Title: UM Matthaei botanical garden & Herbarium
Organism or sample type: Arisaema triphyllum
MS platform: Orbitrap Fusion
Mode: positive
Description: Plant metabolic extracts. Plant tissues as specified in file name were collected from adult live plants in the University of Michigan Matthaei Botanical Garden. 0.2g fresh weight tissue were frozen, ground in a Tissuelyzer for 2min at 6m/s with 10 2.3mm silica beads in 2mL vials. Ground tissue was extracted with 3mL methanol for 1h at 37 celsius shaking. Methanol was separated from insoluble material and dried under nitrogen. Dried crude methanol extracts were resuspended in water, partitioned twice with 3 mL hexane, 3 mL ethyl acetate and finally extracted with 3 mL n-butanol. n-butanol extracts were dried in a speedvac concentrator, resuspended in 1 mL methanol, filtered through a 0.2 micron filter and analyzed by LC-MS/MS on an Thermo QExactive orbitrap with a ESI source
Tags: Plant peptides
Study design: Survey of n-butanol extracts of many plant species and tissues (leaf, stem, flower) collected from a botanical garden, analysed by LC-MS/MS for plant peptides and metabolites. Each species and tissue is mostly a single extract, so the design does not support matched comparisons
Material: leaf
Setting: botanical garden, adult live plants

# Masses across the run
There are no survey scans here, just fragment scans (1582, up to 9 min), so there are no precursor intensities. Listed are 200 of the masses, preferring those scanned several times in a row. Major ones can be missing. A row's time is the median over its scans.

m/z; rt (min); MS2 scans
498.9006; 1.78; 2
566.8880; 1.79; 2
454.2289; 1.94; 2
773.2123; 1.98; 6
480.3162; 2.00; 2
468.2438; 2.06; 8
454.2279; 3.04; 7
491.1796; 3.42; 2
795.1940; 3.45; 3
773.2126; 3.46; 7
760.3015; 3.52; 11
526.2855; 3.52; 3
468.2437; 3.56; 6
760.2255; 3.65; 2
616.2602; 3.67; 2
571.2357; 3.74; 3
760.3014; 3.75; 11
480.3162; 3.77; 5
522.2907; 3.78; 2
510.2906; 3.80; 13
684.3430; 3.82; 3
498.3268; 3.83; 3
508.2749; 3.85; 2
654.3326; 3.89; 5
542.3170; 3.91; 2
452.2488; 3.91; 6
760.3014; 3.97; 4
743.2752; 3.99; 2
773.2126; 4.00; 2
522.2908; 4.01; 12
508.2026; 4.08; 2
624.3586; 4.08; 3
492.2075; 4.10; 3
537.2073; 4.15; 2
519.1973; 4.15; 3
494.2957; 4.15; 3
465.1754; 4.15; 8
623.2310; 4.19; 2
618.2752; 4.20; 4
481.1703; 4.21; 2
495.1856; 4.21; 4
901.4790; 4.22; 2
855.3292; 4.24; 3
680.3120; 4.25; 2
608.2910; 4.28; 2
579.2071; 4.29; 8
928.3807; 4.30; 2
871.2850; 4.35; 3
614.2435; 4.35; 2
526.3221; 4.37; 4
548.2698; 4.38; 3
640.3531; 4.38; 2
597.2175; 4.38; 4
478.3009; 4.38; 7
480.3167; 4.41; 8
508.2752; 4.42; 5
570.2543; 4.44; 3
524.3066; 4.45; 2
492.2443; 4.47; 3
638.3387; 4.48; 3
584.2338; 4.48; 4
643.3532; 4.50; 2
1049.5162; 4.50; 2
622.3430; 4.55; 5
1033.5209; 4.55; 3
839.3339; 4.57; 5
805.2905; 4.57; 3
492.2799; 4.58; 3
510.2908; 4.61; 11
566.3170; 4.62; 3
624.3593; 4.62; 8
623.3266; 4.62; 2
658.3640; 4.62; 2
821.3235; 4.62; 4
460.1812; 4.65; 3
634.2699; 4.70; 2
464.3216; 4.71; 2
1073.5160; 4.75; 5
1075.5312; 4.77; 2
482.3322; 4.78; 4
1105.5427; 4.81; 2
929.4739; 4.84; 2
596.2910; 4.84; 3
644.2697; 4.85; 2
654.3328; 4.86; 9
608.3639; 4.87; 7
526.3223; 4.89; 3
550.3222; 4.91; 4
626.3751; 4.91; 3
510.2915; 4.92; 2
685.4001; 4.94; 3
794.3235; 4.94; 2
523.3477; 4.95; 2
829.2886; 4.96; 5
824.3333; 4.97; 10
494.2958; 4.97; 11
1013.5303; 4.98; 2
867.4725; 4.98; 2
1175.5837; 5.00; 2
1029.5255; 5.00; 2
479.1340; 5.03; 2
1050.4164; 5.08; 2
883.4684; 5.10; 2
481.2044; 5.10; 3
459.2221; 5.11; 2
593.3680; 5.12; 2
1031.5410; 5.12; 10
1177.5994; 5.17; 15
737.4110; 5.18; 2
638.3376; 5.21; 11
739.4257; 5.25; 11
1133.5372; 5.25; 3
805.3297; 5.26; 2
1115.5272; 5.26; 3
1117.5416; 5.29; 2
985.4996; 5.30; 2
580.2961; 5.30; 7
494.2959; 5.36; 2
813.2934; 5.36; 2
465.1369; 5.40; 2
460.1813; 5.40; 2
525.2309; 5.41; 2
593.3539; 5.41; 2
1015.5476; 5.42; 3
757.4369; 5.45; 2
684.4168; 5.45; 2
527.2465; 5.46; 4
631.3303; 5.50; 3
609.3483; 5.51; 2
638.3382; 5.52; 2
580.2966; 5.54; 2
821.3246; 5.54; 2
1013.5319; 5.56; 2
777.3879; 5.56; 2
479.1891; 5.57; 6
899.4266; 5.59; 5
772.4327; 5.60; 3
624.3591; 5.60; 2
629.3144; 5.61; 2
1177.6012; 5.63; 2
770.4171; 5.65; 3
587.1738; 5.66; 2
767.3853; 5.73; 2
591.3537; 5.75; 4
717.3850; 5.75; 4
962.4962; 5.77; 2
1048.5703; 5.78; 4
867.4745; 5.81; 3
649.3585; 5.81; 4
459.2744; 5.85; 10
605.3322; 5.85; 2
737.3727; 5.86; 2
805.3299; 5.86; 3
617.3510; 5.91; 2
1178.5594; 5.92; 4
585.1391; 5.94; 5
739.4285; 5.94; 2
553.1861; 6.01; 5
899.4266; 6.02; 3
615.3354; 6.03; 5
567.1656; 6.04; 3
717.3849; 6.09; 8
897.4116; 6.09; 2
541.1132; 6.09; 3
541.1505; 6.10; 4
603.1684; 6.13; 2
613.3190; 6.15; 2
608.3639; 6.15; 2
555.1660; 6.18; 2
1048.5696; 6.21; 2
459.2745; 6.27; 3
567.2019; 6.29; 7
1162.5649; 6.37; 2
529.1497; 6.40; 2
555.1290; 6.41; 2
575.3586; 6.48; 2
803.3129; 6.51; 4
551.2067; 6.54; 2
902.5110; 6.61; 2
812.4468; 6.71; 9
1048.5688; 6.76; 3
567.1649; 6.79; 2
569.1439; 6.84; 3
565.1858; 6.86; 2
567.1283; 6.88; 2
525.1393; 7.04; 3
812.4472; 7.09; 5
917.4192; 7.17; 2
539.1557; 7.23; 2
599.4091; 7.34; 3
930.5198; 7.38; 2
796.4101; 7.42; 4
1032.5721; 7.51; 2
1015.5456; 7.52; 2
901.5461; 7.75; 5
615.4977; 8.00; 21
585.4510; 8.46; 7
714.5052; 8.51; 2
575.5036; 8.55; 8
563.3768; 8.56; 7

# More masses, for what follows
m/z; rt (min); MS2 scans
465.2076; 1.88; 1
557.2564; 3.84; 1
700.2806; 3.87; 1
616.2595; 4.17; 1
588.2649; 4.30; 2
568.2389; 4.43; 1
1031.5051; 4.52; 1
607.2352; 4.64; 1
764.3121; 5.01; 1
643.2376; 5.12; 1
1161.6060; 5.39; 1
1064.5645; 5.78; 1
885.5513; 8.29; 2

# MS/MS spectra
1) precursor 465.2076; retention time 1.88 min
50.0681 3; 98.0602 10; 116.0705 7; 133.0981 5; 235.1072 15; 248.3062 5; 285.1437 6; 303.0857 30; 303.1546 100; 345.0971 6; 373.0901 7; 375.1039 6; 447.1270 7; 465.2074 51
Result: [M+H]+ of C19H32N2O11; a weak lead is COC1=C(NC(CCC(N)=O)COC2OC(CO)C(O)C(O)C2O)CC(O)(CO)CC1=O or something close to it. (p = 0.50).
Candidates for C19H32N2O11 [M+H]+, with the chance of each:
- COC1=C(NC(CCC(N)=O)COC2OC(CO)C(O)C(O)C2O)CC(O)(CO)CC1=O: 0.38
- COC1=C(NC(CCC(N)=O)COC2C(CO)OC(O)C(O)C2O)CC(O)(CO)CC1=O: 0.18
- COC1=C(NC(CO)CCC(N)=O)CC(CO)(OC2C(CO)OC(O)C(O)C2O)CC1=O: 0.03
- other: 0.41
Annotated peaks:
- 465.2074 C19H33N2O11+ (precursor)
- 303.1546 C13H23N2O6+ loss of C6H10O5
- 303.0857 C16H15O6+
- 285.1437 C13H21N2O5+ loss of C6H12O6
- 235.1072 C12H15N2O3+
- 133.0981 C5H13N2O2+
- 116.0705 C5H10NO2+
- 98.0602 C5H8NO+

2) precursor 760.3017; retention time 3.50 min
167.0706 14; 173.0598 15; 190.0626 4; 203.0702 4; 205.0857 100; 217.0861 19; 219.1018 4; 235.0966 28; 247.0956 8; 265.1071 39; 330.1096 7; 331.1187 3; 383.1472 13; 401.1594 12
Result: Putatively Eleutheroside E (C34H46O18, [M+NH4]+): COc1cc(C2OCC3C(c4cc(OC)c(OC5OC(CO)C(O)C(O)C5O)c(OC)c4)OCC23)cc(OC)c1OC1OC(CO)C(O)C(O)C1O Isomers are not excluded.
Annotated peaks:
- 401.1594 C22H25O7+
- 331.1187 C18H19O6+
- 265.1071 C14H17O5+
- 247.0956 C14H15O4+
- 235.0966 C13H15O4+
- 219.1018 C13H15O3+
- 217.0861 C13H13O3+
- 205.0857 C12H13O3+
- 203.0702 C12H11O3+
- 173.0598 C11H9O2+
- 167.0706 C9H11O3+

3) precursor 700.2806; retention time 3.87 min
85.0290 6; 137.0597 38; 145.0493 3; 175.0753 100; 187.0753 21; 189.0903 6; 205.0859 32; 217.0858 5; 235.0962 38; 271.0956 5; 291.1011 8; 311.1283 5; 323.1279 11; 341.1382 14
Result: [M+NH4]+ of Pinoresinol diglucoside (C32H42O16); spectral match. O1C(CO)C(O)C(O)C(O)C1Oc1ccc(C2OCC3C(c4ccc(OC5OC(CO)C(O)C(O)C5O)c(OC)c4)OCC23)cc1OC Stereochemistry is not determined. Belongs to Lignans, neolignans and related compounds / Lignan glycosides.
Annotated peaks:
- 341.1382 C20H21O5+
- 323.1279 C20H19O4+
- 311.1283 C19H19O4+
- 291.1011 C19H15O3+
- 271.0956 C16H15O4+
- 235.0962 C13H15O4+
- 217.0858 C13H13O3+
- 205.0859 C12H13O3+
- 189.0903 C12H13O2+
- 187.0753 C12H11O2+
- 175.0753 C11H11O2+
- 137.0597 C8H9O2+
- 85.0290 C4H5O2+

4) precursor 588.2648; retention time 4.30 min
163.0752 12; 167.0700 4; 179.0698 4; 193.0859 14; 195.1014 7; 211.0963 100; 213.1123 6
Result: [M+NH4]+ of C27H38O13; a weak lead is COc1cc(C(O)C(CO)Oc2c(OC)cc(CCCO)cc2OC)ccc1OC1OC(CO)C(O)C(O)C1O or something close to it. (p = 0.51). Class: Lignan glycosides.
Annotated peaks:
- 213.1123 C11H17O4+
- 211.0963 C11H15O4+
- 195.1014 C11H15O3+
- 193.0859 C11H13O3+
- 179.0698 C10H11O3+
- 163.0752 C10H11O2+

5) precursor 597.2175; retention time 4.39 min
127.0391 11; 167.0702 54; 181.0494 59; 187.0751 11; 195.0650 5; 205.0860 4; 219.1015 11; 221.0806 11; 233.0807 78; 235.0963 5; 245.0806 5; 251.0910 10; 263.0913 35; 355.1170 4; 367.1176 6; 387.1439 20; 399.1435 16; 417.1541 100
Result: [M+H]+ of C28H36O14; a weak lead is COc1cc(C(=O)C2COC(c3cc(OC)c(OC4OC(CO)C(O)C(O)C4O)c(OC)c3)C2CO)cc(OC)c1O or something close to it. (p = 0.52). Class: Lignan glycosides.
Annotated peaks:
- 417.1541 C22H25O8+ loss of C6H12O6
- 399.1435 C22H23O7+ loss of C6H14O7
- 387.1439 C21H23O7+
- 355.1170 C20H19O6+
- 263.0913 C14H15O5+
- 251.0910 C13H15O5+
- 245.0806 C14H13O4+
- 235.0963 C13H15O4+
- 233.0807 C13H13O4+
- 221.0806 C12H13O4+
- 219.1015 C13H15O3+
- 205.0860 C12H13O3+
- 195.0650 C10H11O4+
- 187.0751 C12H11O2+
- 181.0494 C9H9O4+
- 167.0702 C9H11O3+
- 127.0391 C6H7O3+

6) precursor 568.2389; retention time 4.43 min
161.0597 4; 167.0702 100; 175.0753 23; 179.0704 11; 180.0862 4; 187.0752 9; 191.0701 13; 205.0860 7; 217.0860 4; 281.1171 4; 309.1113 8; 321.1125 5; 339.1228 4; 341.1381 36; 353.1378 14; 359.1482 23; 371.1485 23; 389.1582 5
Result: [M+NH4]+ of C27H34O12; a weak lead is Scorzonoside, COc1cc(C2Oc3c(OC)cc(C=CCO)cc3C2CO)cc(OC)c1OC1OC(CO)C(O)C(O)C1O or something close to it. (p = 0.52). Class: 2-arylbenzofuran flavonoids.
Candidates for C27H34O12 [M+NH4]+, with the chance of each:
- Scorzonoside, COc1cc(C2Oc3c(OC)cc(C=CCO)cc3C2CO)cc(OC)c1OC1OC(CO)C(O)C(O)C1O: 0.13
- COc1cc(C2Oc3c(OC)cc(C=CCO)cc3C2COC2OC(CO)C(O)C(O)C2O)cc(OC)c1O: 0.04
- other: 0.83
Annotated peaks:
- 389.1582 C21H25O7+ loss of C6H13NO5
- 371.1485 C21H23O6+ loss of C6H15NO6
- 359.1482 C20H23O6+
- 341.1381 C20H21O5+
- 309.1113 C19H17O4+
- 205.0860 C12H13O3+
- 191.0701 C11H11O3+
- 187.0752 C12H11O2+
- 179.0704 C10H11O3+
- 175.0753 C11H11O2+
- 167.0702 C9H11O3+

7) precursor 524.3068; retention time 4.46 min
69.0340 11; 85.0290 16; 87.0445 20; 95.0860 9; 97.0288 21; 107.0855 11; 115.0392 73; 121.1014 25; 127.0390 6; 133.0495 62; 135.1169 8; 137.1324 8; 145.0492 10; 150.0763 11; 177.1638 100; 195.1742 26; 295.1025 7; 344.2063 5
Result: C24H42O11, [M+NH4]+, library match (level 2). SMILES C1(O)C(O)C(COC2OCC(O)(CO)C2O)OC(OC2CC(C)C(C=CC(C)O)C(C)(C)C2)C1O Isomers are not excluded. Belongs to Prenol lipids.
Annotated peaks:
- 295.1025 C11H19O9+
- 195.1742 C13H23O+
- 177.1638 C13H21+
- 150.0763 C5H12NO4+
- 145.0492 C6H9O4+
- 137.1324 C10H17+
- 135.1169 C10H15+
- 133.0495 C5H9O4+
- 127.0390 C6H7O3+
- 121.1014 C9H13+
- 115.0392 C5H7O3+
- 97.0288 C5H5O2+
- 87.0445 C4H7O2+
- 85.0290 C4H5O2+

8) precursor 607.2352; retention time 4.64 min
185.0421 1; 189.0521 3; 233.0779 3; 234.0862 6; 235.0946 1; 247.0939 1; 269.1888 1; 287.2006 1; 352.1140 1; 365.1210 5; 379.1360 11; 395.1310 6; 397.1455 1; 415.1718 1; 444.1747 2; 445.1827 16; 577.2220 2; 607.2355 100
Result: [M+Na]+ of C28H40O13; a weak lead is COc1cc(CCCO)cc(OC)c1OC(CO)Cc1cc(OC)c(OC2OC(CO)C(O)C(O)C2O)c(OC)c1 or something close to it. (p = 0.52). Class: Lignan glycosides.
Annotated peaks:
- 607.2355 C28H40NaO13+ (precursor)
- 445.1827 C22H30NaO8+ loss of C6H10O5
- 444.1747 C22H29NaO8+•
- 415.1718 C21H28NaO7+ loss of C7H12O6
- 395.1310 C17H24NaO9+
- 379.1360 C17H24NaO8+
- 365.1210 C16H22NaO8+
- 287.2006 C19H27O2+
- 235.0946 C11H16NaO4+
- 234.0862 C11H15NaO4+•
- 233.0779 C11H14NaO4+
- 189.0521 C9H10NaO3+
- 185.0421 C6H10NaO5+

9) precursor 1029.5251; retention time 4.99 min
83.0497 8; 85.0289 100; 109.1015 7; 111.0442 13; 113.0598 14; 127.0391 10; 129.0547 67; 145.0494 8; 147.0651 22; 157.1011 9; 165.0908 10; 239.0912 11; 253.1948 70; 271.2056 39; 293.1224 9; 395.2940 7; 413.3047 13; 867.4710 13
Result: [M+H-H2O]+ of C51H82O22; a weak lead is CC1COC2(CC1O)OC1CC3C4CC=C5CC(OC6OC(CO)C(OC7OC(C)C(OC8OC(CO)C(O)C(O)C8O)C(O)C7O)C(O)C6OC6OC(C)C(O)C(O)C6O)CCC5(C)C4CCC3(C)C1C2C or something close to it. (p = 0.51).
Annotated peaks:
- 867.4710 C45H71O16+ loss of C6H10O5
- 413.3047 C27H41O3+
- 395.2940 C27H39O2+
- 293.1224 C12H21O8+
- 271.2056 C19H27O+
- 253.1948 C19H25+
- 239.0912 C12H15O5+
- 165.0908 C10H13O2+
- 157.1011 C12H13+
- 147.0651 C6H11O4+
- 145.0494 C6H9O4+
- 129.0547 C6H9O3+
- 127.0391 C6H7O3+
- 113.0598 C6H9O2+
- 111.0442 C6H7O2+
- 109.1015 C8H13+
- 85.0289 C4H5O2+
- 83.0497 C5H7O+

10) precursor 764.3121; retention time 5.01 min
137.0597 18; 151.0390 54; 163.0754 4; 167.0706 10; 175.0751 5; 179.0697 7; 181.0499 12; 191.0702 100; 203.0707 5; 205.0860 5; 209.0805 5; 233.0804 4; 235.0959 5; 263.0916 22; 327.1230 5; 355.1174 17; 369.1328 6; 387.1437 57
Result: [M+NH4]+ of C37H46O16; a weak lead is COc1cc(C2OC(c3cc(OC)c(OC(CO)C(O)c4ccc(OC5OC(CO)C(O)C(O)C5O)c(OC)c4)c(OC)c3)C3COCC23)ccc1O or something close to it. (p = 0.52). Class: Lignan glycosides.
Annotated peaks:
- 387.1437 C21H23O7+
- 369.1328 C21H21O6+
- 355.1174 C20H19O6+
- 327.1230 C19H19O5+
- 263.0916 C14H15O5+
- 235.0959 C13H15O4+
- 233.0804 C13H13O4+
- 209.0805 C11H13O4+
- 205.0860 C12H13O3+
- 203.0707 C12H11O3+
- 191.0702 C11H11O3+
- 181.0499 C9H9O4+
- 179.0697 C10H11O3+
- 175.0751 C11H11O2+
- 167.0706 C9H11O3+
- 163.0754 C10H11O2+
- 151.0390 C8H7O3+
- 137.0597 C8H9O2+

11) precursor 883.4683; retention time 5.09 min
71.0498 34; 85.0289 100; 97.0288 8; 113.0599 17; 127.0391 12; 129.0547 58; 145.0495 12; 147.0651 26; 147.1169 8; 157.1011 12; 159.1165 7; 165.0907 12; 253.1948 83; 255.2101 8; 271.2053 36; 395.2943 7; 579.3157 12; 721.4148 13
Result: [M+H]+ of C45H70O17; a weak lead is C=C1CCC2(OC1)OC1CC3C4CC=C5CC(OC6OC(CO)C(OC7OC(CO)C(O)C(O)C7O)C(O)C6OC6OC(C)C(O)C(O)C6O)CCC5(C)C4CCC3(C)C1C2C or something close to it. (p = 0.52). Class: Steroids and steroid derivatives.
Annotated peaks:
- 721.4148 C39H61O12+ loss of C6H10O5
- 579.3157 C31H47O10+
- 395.2943 C27H39O2+
- 271.2053 C19H27O+
- 255.2101 C19H27+
- 253.1948 C19H25+
- 165.0907 C10H13O2+
- 159.1165 C12H15+
- 157.1011 C12H13+
- 147.1169 C11H15+
- 147.0651 C6H11O4+
- 145.0495 C6H9O4+
- 129.0547 C6H9O3+
- 127.0391 C6H7O3+
- 113.0599 C6H9O2+
- 97.0288 C5H5O2+
- 85.0289 C4H5O2+
- 71.0498 C4H7O+

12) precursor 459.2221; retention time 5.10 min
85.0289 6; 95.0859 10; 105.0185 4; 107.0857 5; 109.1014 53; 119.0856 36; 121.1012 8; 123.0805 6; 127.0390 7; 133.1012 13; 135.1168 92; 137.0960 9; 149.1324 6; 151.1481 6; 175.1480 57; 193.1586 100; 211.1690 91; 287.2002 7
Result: [M+H]+ of C22H34O10; a weak lead is CC1=CC(=O)CC(C)(C)C1CCC(C)OC1OC(COC(=O)CC(=O)O)C(O)C(O)C1O or something close to it. (p = 0.70).
Annotated peaks:
- 287.2002 C19H27O2+ loss of C3H8O8
- 211.1690 C13H23O2+
- 193.1586 C13H21O+
- 175.1480 C13H19+
- 151.1481 C11H19+
- 149.1324 C11H17+
- 137.0960 C9H13O+
- 135.1168 C10H15+
- 133.1012 C10H13+
- 127.0390 C6H7O3+
- 123.0805 C8H11O+
- 121.1012 C9H13+
- 119.0856 C9H11+
- 109.1014 C8H13+
- 107.0857 C8H11+
- 95.0859 C7H11+
- 85.0289 C4H5O2+

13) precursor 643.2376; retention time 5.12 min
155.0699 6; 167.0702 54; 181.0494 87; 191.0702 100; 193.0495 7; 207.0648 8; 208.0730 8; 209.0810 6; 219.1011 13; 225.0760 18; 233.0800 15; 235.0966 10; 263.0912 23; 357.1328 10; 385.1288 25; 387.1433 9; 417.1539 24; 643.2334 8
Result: [M+H]+ of HDPP-syringaresinol (C33H38O13); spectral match. c1(OC)cc(C2OCC3C(c4cc(OC)c(OC(CO)C(=O)c5cc(OC)c(O)c(OC)c5)c(OC)c4)OCC23)cc(OC)c1O.
Annotated peaks:
- 643.2334 C33H39O13+ (precursor)
- 417.1539 C22H25O8+
- 385.1288 C21H21O7+
- 357.1328 C20H21O6+
- 263.0912 C14H15O5+
- 235.0966 C13H15O4+
- 233.0800 C13H13O4+
- 225.0760 C11H13O5+ (*C(CO)C(=O)c1cc(OC)c(O)c(OC)c1)
- 219.1011 C13H15O3+
- 209.0810 C11H13O4+
- 207.0648 C11H11O4+
- 193.0495 C10H9O4+
- 191.0702 C11H11O3+
- 181.0494 C9H9O4+ (*C(=O)c1cc(OC)c(O)c(OC)c1)
- 167.0702 C9H11O3+
- 155.0699 C8H11O3+ (*c1cc(OC)c(O)c(OC)c1)

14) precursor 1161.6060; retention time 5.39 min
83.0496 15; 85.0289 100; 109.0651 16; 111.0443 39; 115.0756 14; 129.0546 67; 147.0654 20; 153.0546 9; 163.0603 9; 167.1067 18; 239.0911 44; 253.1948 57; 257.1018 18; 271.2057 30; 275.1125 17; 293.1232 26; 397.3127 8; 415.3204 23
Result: [M+H]+ of C57H92O24; a weak lead is CC1CCC2(OC1)OC1CC3C4CC=C5CC(OC6OC(CO)C(OC7OC(C)C(OC8OC(C)C(OC9OC(C)C(OC%10OC(C)C(O)C(O)C%10O)C(O)C9O)C(O)C8O)C(O)C7O)C(O)C6O)CCC5(C)C4CCC3(C)C1C2C or something close to it. (p = 0.51).
Annotated peaks:
- 415.3204 C27H43O3+
- 293.1232 C12H21O8+
- 275.1125 C12H19O7+
- 271.2057 C19H27O+
- 257.1018 C12H17O6+
- 253.1948 C19H25+
- 239.0911 C12H15O5+
- 167.1067 C10H15O2+
- 163.0603 C6H11O5+
- 153.0546 C8H9O3+
- 147.0654 C6H11O4+
- 129.0546 C6H9O3+
- 115.0756 C6H11O2+
- 111.0443 C6H7O2+
- 109.0651 C7H9O+
- 85.0289 C4H5O2+
- 83.0496 C5H7O+

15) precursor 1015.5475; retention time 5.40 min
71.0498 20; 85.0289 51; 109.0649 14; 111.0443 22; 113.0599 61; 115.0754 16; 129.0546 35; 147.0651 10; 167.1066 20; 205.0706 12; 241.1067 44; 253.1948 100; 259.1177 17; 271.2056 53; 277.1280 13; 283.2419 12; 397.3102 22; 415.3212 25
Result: [M+H]+ of C51H82O20; a weak lead is CC1CCC2(OC1)OC1CC3C4CC=C5CC(OC6OC(CO)C(OC7OC(C)C(O)C(O)C7OC7OC(C)C(O)C(O)C7O)C(OC7OC(C)C(O)C(O)C7O)C6O)CCC5(C)C4CCC3(C)C1C2C or something close to it. (p = 0.51). Class: Steroids and steroid derivatives.
Annotated peaks:
- 415.3212 C27H43O3+
- 397.3102 C27H41O2+
- 283.2419 C21H31+
- 277.1280 C12H21O7+
- 271.2056 C19H27O+
- 259.1177 C12H19O6+
- 253.1948 C19H25+
- 241.1067 C12H17O5+
- 205.0706 C8H13O6+
- 167.1066 C10H15O2+
- 147.0651 C6H11O4+
- 129.0546 C6H9O3+
- 115.0754 C6H11O2+
- 113.0599 C6H9O2+
- 111.0443 C6H7O2+
- 109.0649 C7H9O+
- 85.0289 C4H5O2+
- 71.0498 C4H7O+

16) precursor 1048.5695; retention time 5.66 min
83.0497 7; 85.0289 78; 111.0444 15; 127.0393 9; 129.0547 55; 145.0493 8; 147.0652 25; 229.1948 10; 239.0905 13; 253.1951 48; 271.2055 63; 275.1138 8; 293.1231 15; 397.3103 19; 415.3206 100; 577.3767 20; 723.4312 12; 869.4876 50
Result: Likely Pseudoprotodioscin, CC1=C(CCC(C)COC2OC(CO)C(O)C(O)C2O)OC2CC3C4CC=C5CC(OC6OC(CO)C(OC7OC(C)C(O)C(O)C7O)C(O)C6OC6OC(C)C(O)C(O)C6O)CCC5(C)C4CCC3(C)C12 or a close isomer (C51H82O21, [M+NH4]+). (p = 0.90). Class: Steroids and steroid derivatives.
Candidates for C51H82O21 [M+NH4]+, with the chance of each:
- Pseudoprotodioscin, CC1=C(CCC(C)COC2OC(CO)C(O)C(O)C2O)OC2CC3C4CC=C5CC(OC6OC(CO)C(OC7OC(C)C(O)C(O)C7O)C(O)C6OC6OC(C)C(O)C(O)C6O)CCC5(C)C4CCC3(C)C12: 0.14
- CC1=C(CCC(C)COC2OC(CO)C(O)C(O)C2O)OC2CC3C4CC=C5CC(OC6OC(CO)C(O)C(OC7OC(C)C(O)C(O)C7O)C6OC6OC(C)C(O)C(O)C6O)CCC5(C)C4CCC3(C)C12: 0.06
- CC1=C(CCC(C)COC2C(O)OC(CO)C(O)C2O)OC2CC3C4CC=C5CC(OC6OC(CO)C(OC7OC(C)C(O)C(O)C7O)C(O)C6OC6OC(C)C(O)C(O)C6O)CCC5(C)C4CCC3(C)C12: 0.05
- other: 0.75
Annotated peaks:
- 869.4876 C45H73O16+ loss of C6H13NO5
- 723.4312 C39H63O12+
- 415.3206 C27H43O3+
- 397.3103 C27H41O2+
- 293.1231 C12H21O8+
- 271.2055 C19H27O+
- 253.1951 C19H25+
- 239.0905 C12H15O5+
- 229.1948 C17H25+
- 147.0652 C6H11O4+
- 145.0493 C6H9O4+
- 129.0547 C6H9O3+
- 127.0393 C6H7O3+
- 111.0444 C6H7O2+
- 85.0289 C4H5O2+
- 83.0497 C5H7O+

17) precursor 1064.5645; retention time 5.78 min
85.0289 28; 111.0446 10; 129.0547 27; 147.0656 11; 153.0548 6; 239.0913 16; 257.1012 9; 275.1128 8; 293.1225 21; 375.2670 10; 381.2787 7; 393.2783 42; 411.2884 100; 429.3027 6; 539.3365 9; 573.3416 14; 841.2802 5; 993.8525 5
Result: [M+NH4]+ of C51H82O22; a weak lead is CC1COC2(CC1O)OC1CC3C4CC=C5CC(OC6OC(CO)C(OC7OC(C)C(OC8OC(C)C(O)C(O)C8O)C(O)C7O)C(O)C6OC6OC(C)C(O)C(O)C6O)CCC5(C)C4CCC3(C)C1(O)C2C or something close to it. (p = 0.50). Class: Steroids and steroid derivatives.
Annotated peaks:
- 411.2884 C27H39O3+
- 393.2783 C27H37O2+
- 381.2787 C26H37O2+
- 375.2670 C27H35O+
- 293.1225 C12H21O8+
- 275.1128 C12H19O7+
- 257.1012 C12H17O6+
- 239.0913 C12H15O5+
- 153.0548 C8H9O3+
- 147.0656 C6H11O4+
- 129.0547 C6H9O3+
- 111.0446 C6H7O2+
- 85.0289 C4H5O2+

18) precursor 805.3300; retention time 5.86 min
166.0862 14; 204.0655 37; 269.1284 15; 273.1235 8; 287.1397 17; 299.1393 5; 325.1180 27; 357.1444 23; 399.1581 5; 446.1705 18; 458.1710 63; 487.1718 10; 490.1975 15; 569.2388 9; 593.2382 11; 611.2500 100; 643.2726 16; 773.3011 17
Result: Ep-PxB-5, C41H48N4O13, [M+H]+, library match (level 2). SMILES C=CC1=C(C)C(=Cc2[nH]c(C3c4[nH]c(Cc5[nH]c(C=O)c(C)c5CCOC5OC(CO)C(O)C(O)C5O)c(C)c4C(=O)C3C(=O)OC)c(CCC(=O)O)c2C)NC1=O Regioisomers cannot be ruled out by MS2.
Annotated peaks:
- 773.3011 C40H45N4O12+ loss of CH4O
- 643.2726 C34H43O12+ loss of C7H6N4O
- 490.1975 C27H28N3O6+
- 487.1718 C24H27N2O9+
- 458.1710 C26H24N3O5+
- 446.1705 C25H24N3O5+
- 399.1581 C26H23O4+
- 357.1444 C19H21N2O5+
- 325.1180 C18H17N2O4+
- 299.1393 C17H19N2O3+
- 287.1397 C16H19N2O3+
- 273.1235 C15H17N2O3+
- 269.1284 C16H17N2O2+
- 204.0655 C11H10NO3+
- 166.0862 C9H12NO2+

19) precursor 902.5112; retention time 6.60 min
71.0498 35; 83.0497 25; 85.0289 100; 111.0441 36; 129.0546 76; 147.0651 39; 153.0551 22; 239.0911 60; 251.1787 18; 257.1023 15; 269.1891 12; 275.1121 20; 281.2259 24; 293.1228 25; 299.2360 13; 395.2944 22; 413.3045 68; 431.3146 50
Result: [M+NH4]+ of C45H72O17; a weak lead is CC1CCC2(OC1)OC1CC3C4CC=C5CC(OC6OC(CO)C(OC7OC(C)C(O)C(O)C7OC7OC(C)C(O)C(O)C7O)C(O)C6O)CCC5(C)C4CCC3(C)C1(O)C2C or something close to it. (p = 0.51). Class: Steroids and steroid derivatives.
Annotated peaks:
- 431.3146 C27H43O4+
- 413.3045 C27H41O3+
- 395.2944 C27H39O2+
- 299.2360 C21H31O+
- 293.1228 C12H21O8+
- 281.2259 C21H29+
- 275.1121 C12H19O7+
- 269.1891 C19H25O+
- 257.1023 C12H17O6+
- 251.1787 C19H23+
- 239.0911 C12H15O5+
- 153.0551 C8H9O3+
- 147.0651 C6H11O4+
- 129.0546 C6H9O3+
- 111.0441 C6H7O2+
- 85.0289 C4H5O2+
- 83.0497 C5H7O+
- 71.0498 C4H7O+

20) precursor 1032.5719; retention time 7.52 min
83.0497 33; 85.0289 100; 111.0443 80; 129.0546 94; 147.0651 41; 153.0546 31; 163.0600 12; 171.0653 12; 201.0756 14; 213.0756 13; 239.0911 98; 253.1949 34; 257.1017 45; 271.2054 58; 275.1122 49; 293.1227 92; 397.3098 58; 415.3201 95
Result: [M+NH4]+ of C51H82O20; a weak lead is CC1CCC2(OC1)OC1CC3C4CC=C5CC(OC6OC(CO)C(OC7OC(C)C(O)C(O)C7O)C(O)C6OC6OC(C)C(OC7OC(C)C(O)C(O)C7O)C(O)C6O)CCC5(C)C4CCC3(C)C1C2C or something close to it. (p = 0.51). Class: Steroids and steroid derivatives.
Annotated peaks:
- 415.3201 C27H43O3+
- 397.3098 C27H41O2+
- 293.1227 C12H21O8+
- 275.1122 C12H19O7+
- 271.2054 C19H27O+
- 257.1017 C12H17O6+
- 253.1949 C19H25+
- 239.0911 C12H15O5+
- 213.0756 C10H13O5+
- 201.0756 C9H13O5+
- 171.0653 C8H11O4+
- 163.0600 C6H11O5+
- 153.0546 C8H9O3+
- 147.0651 C6H11O4+
- 129.0546 C6H9O3+
- 111.0443 C6H7O2+
- 85.0289 C4H5O2+
- 83.0497 C5H7O+

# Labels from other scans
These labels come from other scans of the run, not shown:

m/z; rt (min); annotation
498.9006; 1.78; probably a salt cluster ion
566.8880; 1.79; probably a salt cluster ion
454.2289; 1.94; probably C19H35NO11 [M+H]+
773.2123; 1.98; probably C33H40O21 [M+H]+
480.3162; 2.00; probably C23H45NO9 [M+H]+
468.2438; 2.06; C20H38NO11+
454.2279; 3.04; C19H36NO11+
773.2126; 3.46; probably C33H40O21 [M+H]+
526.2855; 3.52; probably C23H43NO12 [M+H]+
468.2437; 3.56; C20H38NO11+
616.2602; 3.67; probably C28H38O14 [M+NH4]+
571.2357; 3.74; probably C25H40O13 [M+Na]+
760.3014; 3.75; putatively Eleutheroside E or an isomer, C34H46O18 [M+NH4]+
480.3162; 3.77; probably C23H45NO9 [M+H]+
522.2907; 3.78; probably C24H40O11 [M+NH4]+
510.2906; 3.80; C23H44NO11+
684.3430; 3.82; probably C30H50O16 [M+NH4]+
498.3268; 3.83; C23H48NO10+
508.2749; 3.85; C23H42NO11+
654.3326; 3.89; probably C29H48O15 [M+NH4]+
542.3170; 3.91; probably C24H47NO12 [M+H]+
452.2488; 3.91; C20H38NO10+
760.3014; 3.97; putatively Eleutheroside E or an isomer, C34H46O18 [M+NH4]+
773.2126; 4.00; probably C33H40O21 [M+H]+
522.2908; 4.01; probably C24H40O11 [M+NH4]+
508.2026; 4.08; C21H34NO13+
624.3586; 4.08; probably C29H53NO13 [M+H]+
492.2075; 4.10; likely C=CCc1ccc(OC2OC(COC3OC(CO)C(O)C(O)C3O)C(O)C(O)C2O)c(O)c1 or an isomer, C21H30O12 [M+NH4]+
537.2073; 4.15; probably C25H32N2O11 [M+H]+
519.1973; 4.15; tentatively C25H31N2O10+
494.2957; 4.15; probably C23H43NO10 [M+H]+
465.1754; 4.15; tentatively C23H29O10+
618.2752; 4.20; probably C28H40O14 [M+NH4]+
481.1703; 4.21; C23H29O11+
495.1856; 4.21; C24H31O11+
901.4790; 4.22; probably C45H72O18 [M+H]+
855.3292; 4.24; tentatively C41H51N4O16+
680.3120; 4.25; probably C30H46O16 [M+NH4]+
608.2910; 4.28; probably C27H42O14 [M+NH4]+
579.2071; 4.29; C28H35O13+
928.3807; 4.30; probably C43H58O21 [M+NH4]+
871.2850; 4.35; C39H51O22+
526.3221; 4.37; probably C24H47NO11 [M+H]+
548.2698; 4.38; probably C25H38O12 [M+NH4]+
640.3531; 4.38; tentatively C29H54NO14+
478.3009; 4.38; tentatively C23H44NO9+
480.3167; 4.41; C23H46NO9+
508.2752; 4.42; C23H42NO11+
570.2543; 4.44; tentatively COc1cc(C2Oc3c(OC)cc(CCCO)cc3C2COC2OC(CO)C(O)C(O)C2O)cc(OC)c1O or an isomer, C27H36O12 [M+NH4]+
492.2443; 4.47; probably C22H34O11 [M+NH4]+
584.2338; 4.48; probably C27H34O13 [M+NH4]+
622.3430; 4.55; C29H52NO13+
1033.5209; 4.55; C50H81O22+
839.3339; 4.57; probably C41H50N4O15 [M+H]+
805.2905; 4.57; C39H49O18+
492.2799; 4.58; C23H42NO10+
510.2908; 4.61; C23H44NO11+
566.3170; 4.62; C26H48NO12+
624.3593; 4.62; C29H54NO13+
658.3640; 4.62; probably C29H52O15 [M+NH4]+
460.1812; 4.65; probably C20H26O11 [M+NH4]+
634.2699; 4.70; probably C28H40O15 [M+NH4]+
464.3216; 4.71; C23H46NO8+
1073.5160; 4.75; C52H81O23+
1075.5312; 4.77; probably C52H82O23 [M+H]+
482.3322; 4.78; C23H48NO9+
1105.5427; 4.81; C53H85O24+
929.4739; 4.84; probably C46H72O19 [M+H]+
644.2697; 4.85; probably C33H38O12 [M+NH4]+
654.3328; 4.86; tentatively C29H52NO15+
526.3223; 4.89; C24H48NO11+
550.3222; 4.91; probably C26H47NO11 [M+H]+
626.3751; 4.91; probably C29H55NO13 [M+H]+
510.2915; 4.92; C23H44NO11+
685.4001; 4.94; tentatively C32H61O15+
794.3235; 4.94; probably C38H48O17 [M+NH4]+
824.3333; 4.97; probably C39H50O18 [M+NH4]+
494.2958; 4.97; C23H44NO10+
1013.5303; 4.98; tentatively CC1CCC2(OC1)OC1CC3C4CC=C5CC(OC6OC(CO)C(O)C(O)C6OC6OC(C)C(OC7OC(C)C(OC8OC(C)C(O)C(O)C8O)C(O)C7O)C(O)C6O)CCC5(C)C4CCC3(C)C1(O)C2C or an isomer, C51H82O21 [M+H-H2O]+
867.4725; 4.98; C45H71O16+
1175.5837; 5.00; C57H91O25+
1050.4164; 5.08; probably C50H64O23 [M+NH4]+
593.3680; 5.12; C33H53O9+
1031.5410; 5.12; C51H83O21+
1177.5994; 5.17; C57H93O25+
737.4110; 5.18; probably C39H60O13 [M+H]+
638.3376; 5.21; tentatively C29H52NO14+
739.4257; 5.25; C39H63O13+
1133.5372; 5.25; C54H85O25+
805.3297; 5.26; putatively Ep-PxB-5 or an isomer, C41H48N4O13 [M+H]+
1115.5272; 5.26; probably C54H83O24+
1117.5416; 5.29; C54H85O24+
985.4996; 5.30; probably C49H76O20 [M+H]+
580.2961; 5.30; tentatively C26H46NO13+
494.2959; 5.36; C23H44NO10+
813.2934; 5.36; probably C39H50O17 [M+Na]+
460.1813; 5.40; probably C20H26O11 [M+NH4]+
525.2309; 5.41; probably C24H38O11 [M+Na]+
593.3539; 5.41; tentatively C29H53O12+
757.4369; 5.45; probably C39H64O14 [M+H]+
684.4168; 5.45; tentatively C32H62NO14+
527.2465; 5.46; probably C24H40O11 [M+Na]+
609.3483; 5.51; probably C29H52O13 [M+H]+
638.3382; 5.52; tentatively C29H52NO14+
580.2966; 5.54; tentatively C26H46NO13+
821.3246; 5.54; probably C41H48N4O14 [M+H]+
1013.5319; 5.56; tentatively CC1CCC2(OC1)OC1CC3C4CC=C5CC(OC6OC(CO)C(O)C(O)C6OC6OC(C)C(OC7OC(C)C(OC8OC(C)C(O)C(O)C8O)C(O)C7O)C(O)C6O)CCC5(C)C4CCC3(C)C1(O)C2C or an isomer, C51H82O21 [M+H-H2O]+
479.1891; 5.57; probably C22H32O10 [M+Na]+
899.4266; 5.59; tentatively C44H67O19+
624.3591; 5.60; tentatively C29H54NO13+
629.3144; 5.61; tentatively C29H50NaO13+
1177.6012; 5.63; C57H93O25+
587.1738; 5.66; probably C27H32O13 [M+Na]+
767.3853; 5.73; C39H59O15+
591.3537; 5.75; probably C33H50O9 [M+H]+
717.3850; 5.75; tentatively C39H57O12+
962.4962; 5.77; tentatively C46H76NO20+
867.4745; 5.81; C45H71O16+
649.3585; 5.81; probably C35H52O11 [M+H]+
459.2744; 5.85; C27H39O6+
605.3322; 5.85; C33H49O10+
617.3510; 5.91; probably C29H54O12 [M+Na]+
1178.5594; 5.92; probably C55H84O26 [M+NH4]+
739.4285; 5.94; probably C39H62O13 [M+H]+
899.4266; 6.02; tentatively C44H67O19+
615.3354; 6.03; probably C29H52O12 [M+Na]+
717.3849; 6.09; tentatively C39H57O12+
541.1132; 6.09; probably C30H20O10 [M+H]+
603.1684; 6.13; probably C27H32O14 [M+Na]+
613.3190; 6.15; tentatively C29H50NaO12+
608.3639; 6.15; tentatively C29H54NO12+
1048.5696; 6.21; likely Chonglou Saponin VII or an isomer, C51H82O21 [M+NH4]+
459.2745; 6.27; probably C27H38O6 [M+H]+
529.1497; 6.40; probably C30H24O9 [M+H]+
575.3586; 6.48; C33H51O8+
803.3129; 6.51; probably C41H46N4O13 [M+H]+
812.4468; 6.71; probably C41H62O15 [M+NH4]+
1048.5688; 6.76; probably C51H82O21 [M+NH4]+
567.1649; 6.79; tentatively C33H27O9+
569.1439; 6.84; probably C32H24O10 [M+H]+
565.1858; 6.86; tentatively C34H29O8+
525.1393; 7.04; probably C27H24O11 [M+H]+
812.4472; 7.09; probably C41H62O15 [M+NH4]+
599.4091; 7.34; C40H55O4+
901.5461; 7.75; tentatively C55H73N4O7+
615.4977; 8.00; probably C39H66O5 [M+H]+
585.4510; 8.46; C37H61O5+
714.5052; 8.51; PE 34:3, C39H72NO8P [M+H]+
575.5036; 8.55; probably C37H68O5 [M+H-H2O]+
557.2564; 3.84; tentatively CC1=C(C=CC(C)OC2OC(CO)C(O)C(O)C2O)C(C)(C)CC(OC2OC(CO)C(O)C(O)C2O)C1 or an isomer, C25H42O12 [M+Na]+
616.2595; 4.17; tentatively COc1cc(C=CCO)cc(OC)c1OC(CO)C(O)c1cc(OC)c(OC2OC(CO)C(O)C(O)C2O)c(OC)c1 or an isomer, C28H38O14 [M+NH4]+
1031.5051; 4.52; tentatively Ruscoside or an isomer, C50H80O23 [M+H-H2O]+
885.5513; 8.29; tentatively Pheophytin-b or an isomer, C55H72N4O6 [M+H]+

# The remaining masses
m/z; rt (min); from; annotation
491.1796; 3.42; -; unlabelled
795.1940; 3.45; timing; probably [M+Na]+ of the molecule that gives 773.2126 (C33H40O21)
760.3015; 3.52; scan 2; putatively Eleutheroside E or an isomer, C34H46O18 [M+NH4]+
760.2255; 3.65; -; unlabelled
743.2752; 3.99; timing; probably [M+H]+ of the molecule that gives 760.3014 (putatively Eleutheroside E or an isomer)
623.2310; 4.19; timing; probably [M+Na]+ of the molecule that gives 618.2752 (C28H40O14)
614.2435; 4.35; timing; probably [M+NH4]+ of the molecule that gives 597.2175 (C28H36O14)
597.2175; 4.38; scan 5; tentatively COc1cc(C(=O)C2COC(c3cc(OC)c(OC4OC(CO)C(O)C(O)C4O)c(OC)c3)C2CO)cc(OC)c1O or an isomer, C28H36O14 [M+H]+
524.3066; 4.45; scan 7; putatively CC(O)C=CC1C(C)CC(OC2OC(COC3OCC(O)(CO)C3O)C(O)C(O)C2O)CC1(C)C or an isomer, C24H42O11 [M+NH4]+
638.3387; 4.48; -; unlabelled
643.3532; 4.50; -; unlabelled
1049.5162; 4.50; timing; probably [M+H]+ of the molecule that gives 1031.5051 (tentatively Ruscoside or an isomer)
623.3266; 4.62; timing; probably [M+H-H2O]+ of the molecule that gives 658.3640 (C29H52O15)
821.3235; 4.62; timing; probably [M+H-H2O]+ of the molecule that gives 839.3339 (C41H50N4O15)
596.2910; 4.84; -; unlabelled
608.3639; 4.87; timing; probably [M+H-H2O]+ of the molecule that gives 626.3751 (C29H55NO13)
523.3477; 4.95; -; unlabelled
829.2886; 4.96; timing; probably [M+Na]+ of the molecule that gives 824.3333 (C39H50O18)
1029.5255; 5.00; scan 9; tentatively CC1COC2(CC1O)OC1CC3C4CC=C5CC(OC6OC(CO)C(OC7OC(C)C(OC8OC(CO)C(O)C(O)C8O)C(O)C7O)C(O)C6OC6OC(C)C(O)C(O)C6O)CCC5(C)C4CCC3(C)C1C2C or an isomer, C51H82O22 [M+H-H2O]+
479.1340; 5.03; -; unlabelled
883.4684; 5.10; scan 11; tentatively C=C1CCC2(OC1)OC1CC3C4CC=C5CC(OC6OC(CO)C(OC7OC(CO)C(O)C(O)C7O)C(O)C6OC6OC(C)C(O)C(O)C6O)CCC5(C)C4CCC3(C)C1C2C or an isomer, C45H70O17 [M+H]+
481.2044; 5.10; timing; probably [M+Na]+ of the molecule that gives 459.2221 (C22H34O10)
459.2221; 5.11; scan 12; tentatively CC1=CC(=O)CC(C)(C)C1CCC(C)OC1OC(COC(=O)CC(=O)O)C(O)C(O)C1O or an isomer, C22H34O10 [M+H]+
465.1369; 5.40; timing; probably [M+Na]+ of the molecule that gives 460.1813 (C20H26O11)
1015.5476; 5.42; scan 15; tentatively CC1CCC2(OC1)OC1CC3C4CC=C5CC(OC6OC(CO)C(OC7OC(C)C(O)C(O)C7OC7OC(C)C(O)C(O)C7O)C(OC7OC(C)C(O)C(O)C7O)C6O)CCC5(C)C4CCC3(C)C1C2C or an isomer, C51H82O20 [M+H]+
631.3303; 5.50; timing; probably [M+Na]+ of the molecule that gives 609.3483 (C29H52O13)
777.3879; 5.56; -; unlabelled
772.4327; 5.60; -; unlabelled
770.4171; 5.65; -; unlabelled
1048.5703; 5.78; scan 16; likely Pseudoprotodioscin or an isomer, C51H82O21 [M+NH4]+
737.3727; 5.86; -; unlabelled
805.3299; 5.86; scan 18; putatively Ep-PxB-5 or an isomer, C41H48N4O13 [M+H]+
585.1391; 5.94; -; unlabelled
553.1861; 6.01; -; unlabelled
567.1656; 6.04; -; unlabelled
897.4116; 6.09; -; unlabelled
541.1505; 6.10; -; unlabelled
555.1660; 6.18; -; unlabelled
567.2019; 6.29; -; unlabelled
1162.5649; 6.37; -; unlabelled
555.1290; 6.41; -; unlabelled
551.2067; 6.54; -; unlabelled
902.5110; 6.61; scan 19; tentatively CC1CCC2(OC1)OC1CC3C4CC=C5CC(OC6OC(CO)C(OC7OC(C)C(O)C(O)C7OC7OC(C)C(O)C(O)C7O)C(O)C6O)CCC5(C)C4CCC3(C)C1(O)C2C or an isomer, C45H72O17 [M+NH4]+
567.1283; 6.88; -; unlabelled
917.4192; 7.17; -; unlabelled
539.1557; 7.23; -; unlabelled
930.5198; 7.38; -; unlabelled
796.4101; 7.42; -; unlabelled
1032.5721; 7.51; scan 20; tentatively CC1CCC2(OC1)OC1CC3C4CC=C5CC(OC6OC(CO)C(OC7OC(C)C(O)C(O)C7O)C(O)C6OC6OC(C)C(OC7OC(C)C(O)C(O)C7O)C(O)C6O)CCC5(C)C4CCC3(C)C1C2C or an isomer, C51H82O20 [M+NH4]+
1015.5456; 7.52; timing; probably [M+H]+ of the molecule that gives 1032.5721 (C51H82O20)
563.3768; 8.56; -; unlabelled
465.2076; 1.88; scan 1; tentatively COC1=C(NC(CCC(N)=O)COC2OC(CO)C(O)C(O)C2O)CC(O)(CO)CC1=O or an isomer, C19H32N2O11 [M+H]+
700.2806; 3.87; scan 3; putatively Pinoresinol diglucoside or an isomer, C32H42O16 [M+NH4]+
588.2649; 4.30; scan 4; tentatively COc1cc(C(O)C(CO)Oc2c(OC)cc(CCCO)cc2OC)ccc1OC1OC(CO)C(O)C(O)C1O or an isomer, C27H38O13 [M+NH4]+
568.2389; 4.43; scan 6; tentatively Scorzonoside or an isomer, C27H34O12 [M+NH4]+
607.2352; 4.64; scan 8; tentatively COc1cc(CCCO)cc(OC)c1OC(CO)Cc1cc(OC)c(OC2OC(CO)C(O)C(O)C2O)c(OC)c1 or an isomer, C28H40O13 [M+Na]+
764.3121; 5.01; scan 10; tentatively COc1cc(C2OC(c3cc(OC)c(OC(CO)C(O)c4ccc(OC5OC(CO)C(O)C(O)C5O)c(OC)c4)c(OC)c3)C3COCC23)ccc1O or an isomer, C37H46O16 [M+NH4]+
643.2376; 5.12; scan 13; putatively HDPP-syringaresinol, C33H38O13 [M+H]+
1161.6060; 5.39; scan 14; tentatively CC1CCC2(OC1)OC1CC3C4CC=C5CC(OC6OC(CO)C(OC7OC(C)C(OC8OC(C)C(OC9OC(C)C(OC%10OC(C)C(O)C(O)C%10O)C(O)C9O)C(O)C8O)C(O)C7O)C(O)C6O)CCC5(C)C4CCC3(C)C1C2C or an isomer, C57H92O24 [M+H]+
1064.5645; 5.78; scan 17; tentatively CC1COC2(CC1O)OC1CC3C4CC=C5CC(OC6OC(CO)C(OC7OC(C)C(OC8OC(C)C(O)C(O)C8O)C(O)C7O)C(O)C6OC6OC(C)C(O)C(O)C6O)CCC5(C)C4CCC3(C)C1(O)C2C or an isomer, C51H82O22 [M+NH4]+

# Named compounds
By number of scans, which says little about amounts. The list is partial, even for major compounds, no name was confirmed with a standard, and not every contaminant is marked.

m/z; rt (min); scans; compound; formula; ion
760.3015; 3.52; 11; putatively Eleutheroside E or an isomer; C34H46O18; [M+NH4]+
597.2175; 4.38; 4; tentatively COc1cc(C(=O)C2COC(c3cc(OC)c(OC4OC(CO)C(O)C(O)C4O)c(OC)c3)C2CO)cc(OC)c1O or an isomer; C28H36O14; [M+H]+
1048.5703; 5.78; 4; likely Pseudoprotodioscin or an isomer; C51H82O21; [M+NH4]+
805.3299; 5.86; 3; putatively Ep-PxB-5 or an isomer; C41H48N4O13; [M+H]+
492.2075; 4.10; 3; likely C=CCc1ccc(OC2OC(COC3OC(CO)C(O)C(O)C3O)C(O)C(O)C2O)c(O)c1 or an isomer; C21H30O12; [M+NH4]+
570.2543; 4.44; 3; tentatively COc1cc(C2Oc3c(OC)cc(CCCO)cc3C2COC2OC(CO)C(O)C(O)C2O)cc(OC)c1O or an isomer; C27H36O12; [M+NH4]+
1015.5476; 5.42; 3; tentatively CC1CCC2(OC1)OC1CC3C4CC=C5CC(OC6OC(CO)C(OC7OC(C)C(O)C(O)C7OC7OC(C)C(O)C(O)C7O)C(OC7OC(C)C(O)C(O)C7O)C6O)CCC5(C)C4CCC3(C)C1C2C or an isomer; C51H82O20; [M+H]+
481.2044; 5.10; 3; tentatively CC1=CC(=O)CC(C)(C)C1CCC(C)OC1OC(COC(=O)CC(=O)O)C(O)C(O)C1O or an isomer; C22H34O10; probably [M+Na]+
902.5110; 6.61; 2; tentatively CC1CCC2(OC1)OC1CC3C4CC=C5CC(OC6OC(CO)C(OC7OC(C)C(O)C(O)C7OC7OC(C)C(O)C(O)C7O)C(O)C6O)CCC5(C)C4CCC3(C)C1(O)C2C or an isomer; C45H72O17; [M+NH4]+
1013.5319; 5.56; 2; tentatively CC1CCC2(OC1)OC1CC3C4CC=C5CC(OC6OC(CO)C(O)C(O)C6OC6OC(C)C(OC7OC(C)C(OC8OC(C)C(O)C(O)C8O)C(O)C7O)C(O)C6O)CCC5(C)C4CCC3(C)C1(O)C2C or an isomer; C51H82O21; [M+H-H2O]+
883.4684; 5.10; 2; tentatively C=C1CCC2(OC1)OC1CC3C4CC=C5CC(OC6OC(CO)C(OC7OC(CO)C(O)C(O)C7O)C(O)C6OC6OC(C)C(O)C(O)C6O)CCC5(C)C4CCC3(C)C1C2C or an isomer; C45H70O17; [M+H]+
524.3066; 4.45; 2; putatively CC(O)C=CC1C(C)CC(OC2OC(COC3OCC(O)(CO)C3O)C(O)C(O)C2O)CC1(C)C or an isomer; C24H42O11; [M+NH4]+
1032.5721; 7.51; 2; tentatively CC1CCC2(OC1)OC1CC3C4CC=C5CC(OC6OC(CO)C(OC7OC(C)C(O)C(O)C7O)C(O)C6OC6OC(C)C(OC7OC(C)C(O)C(O)C7O)C(O)C6O)CCC5(C)C4CCC3(C)C1C2C or an isomer; C51H82O20; [M+NH4]+
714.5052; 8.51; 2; PE 34:3; C39H72NO8P; [M+H]+
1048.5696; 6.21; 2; likely Chonglou Saponin VII or an isomer; C51H82O21; [M+NH4]+
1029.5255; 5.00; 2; tentatively CC1COC2(CC1O)OC1CC3C4CC=C5CC(OC6OC(CO)C(OC7OC(C)C(OC8OC(CO)C(O)C(O)C8O)C(O)C7O)C(O)C6OC6OC(C)C(O)C(O)C6O)CCC5(C)C4CCC3(C)C1C2C or an isomer; C51H82O22; [M+H-H2O]+
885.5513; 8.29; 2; tentatively Pheophytin-b or an isomer; C55H72N4O6; [M+H]+
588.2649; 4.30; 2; tentatively COc1cc(C(O)C(CO)Oc2c(OC)cc(CCCO)cc2OC)ccc1OC1OC(CO)C(O)C(O)C1O or an isomer; C27H38O13; [M+NH4]+
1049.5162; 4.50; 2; tentatively Ruscoside or an isomer; C50H80O23; probably [M+H]+
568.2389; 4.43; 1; tentatively Scorzonoside or an isomer; C27H34O12; [M+NH4]+
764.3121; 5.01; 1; tentatively COc1cc(C2OC(c3cc(OC)c(OC(CO)C(O)c4ccc(OC5OC(CO)C(O)C(O)C5O)c(OC)c4)c(OC)c3)C3COCC23)ccc1O or an isomer; C37H46O16; [M+NH4]+
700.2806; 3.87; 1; putatively Pinoresinol diglucoside or an isomer; C32H42O16; [M+NH4]+
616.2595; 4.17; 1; tentatively COc1cc(C=CCO)cc(OC)c1OC(CO)C(O)c1cc(OC)c(OC2OC(CO)C(O)C(O)C2O)c(OC)c1 or an isomer; C28H38O14; [M+NH4]+
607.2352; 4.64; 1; tentatively COc1cc(CCCO)cc(OC)c1OC(CO)Cc1cc(OC)c(OC2OC(CO)C(O)C(O)C2O)c(OC)c1 or an isomer; C28H40O13; [M+Na]+
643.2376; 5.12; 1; putatively HDPP-syringaresinol; C33H38O13; [M+H]+
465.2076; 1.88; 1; tentatively COC1=C(NC(CCC(N)=O)COC2OC(CO)C(O)C(O)C2O)CC(O)(CO)CC1=O or an isomer; C19H32N2O11; [M+H]+
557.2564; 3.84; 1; tentatively CC1=C(C=CC(C)OC2OC(CO)C(O)C(O)C2O)C(C)(C)CC(OC2OC(CO)C(O)C(O)C2O)C1 or an isomer; C25H42O12; [M+Na]+
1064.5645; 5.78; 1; tentatively CC1COC2(CC1O)OC1CC3C4CC=C5CC(OC6OC(CO)C(OC7OC(C)C(OC8OC(C)C(O)C(O)C8O)C(O)C7O)C(O)C6OC6OC(C)C(O)C(O)C6O)CCC5(C)C4CCC3(C)C1(O)C2C or an isomer; C51H82O22; [M+NH4]+
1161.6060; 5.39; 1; tentatively CC1CCC2(OC1)OC1CC3C4CC=C5CC(OC6OC(CO)C(OC7OC(C)C(OC8OC(C)C(OC9OC(C)C(OC%10OC(C)C(O)C(O)C%10O)C(O)C9O)C(O)C8O)C(O)C7O)C(O)C6O)CCC5(C)C4CCC3(C)C1C2C or an isomer; C57H92O24; [M+H]+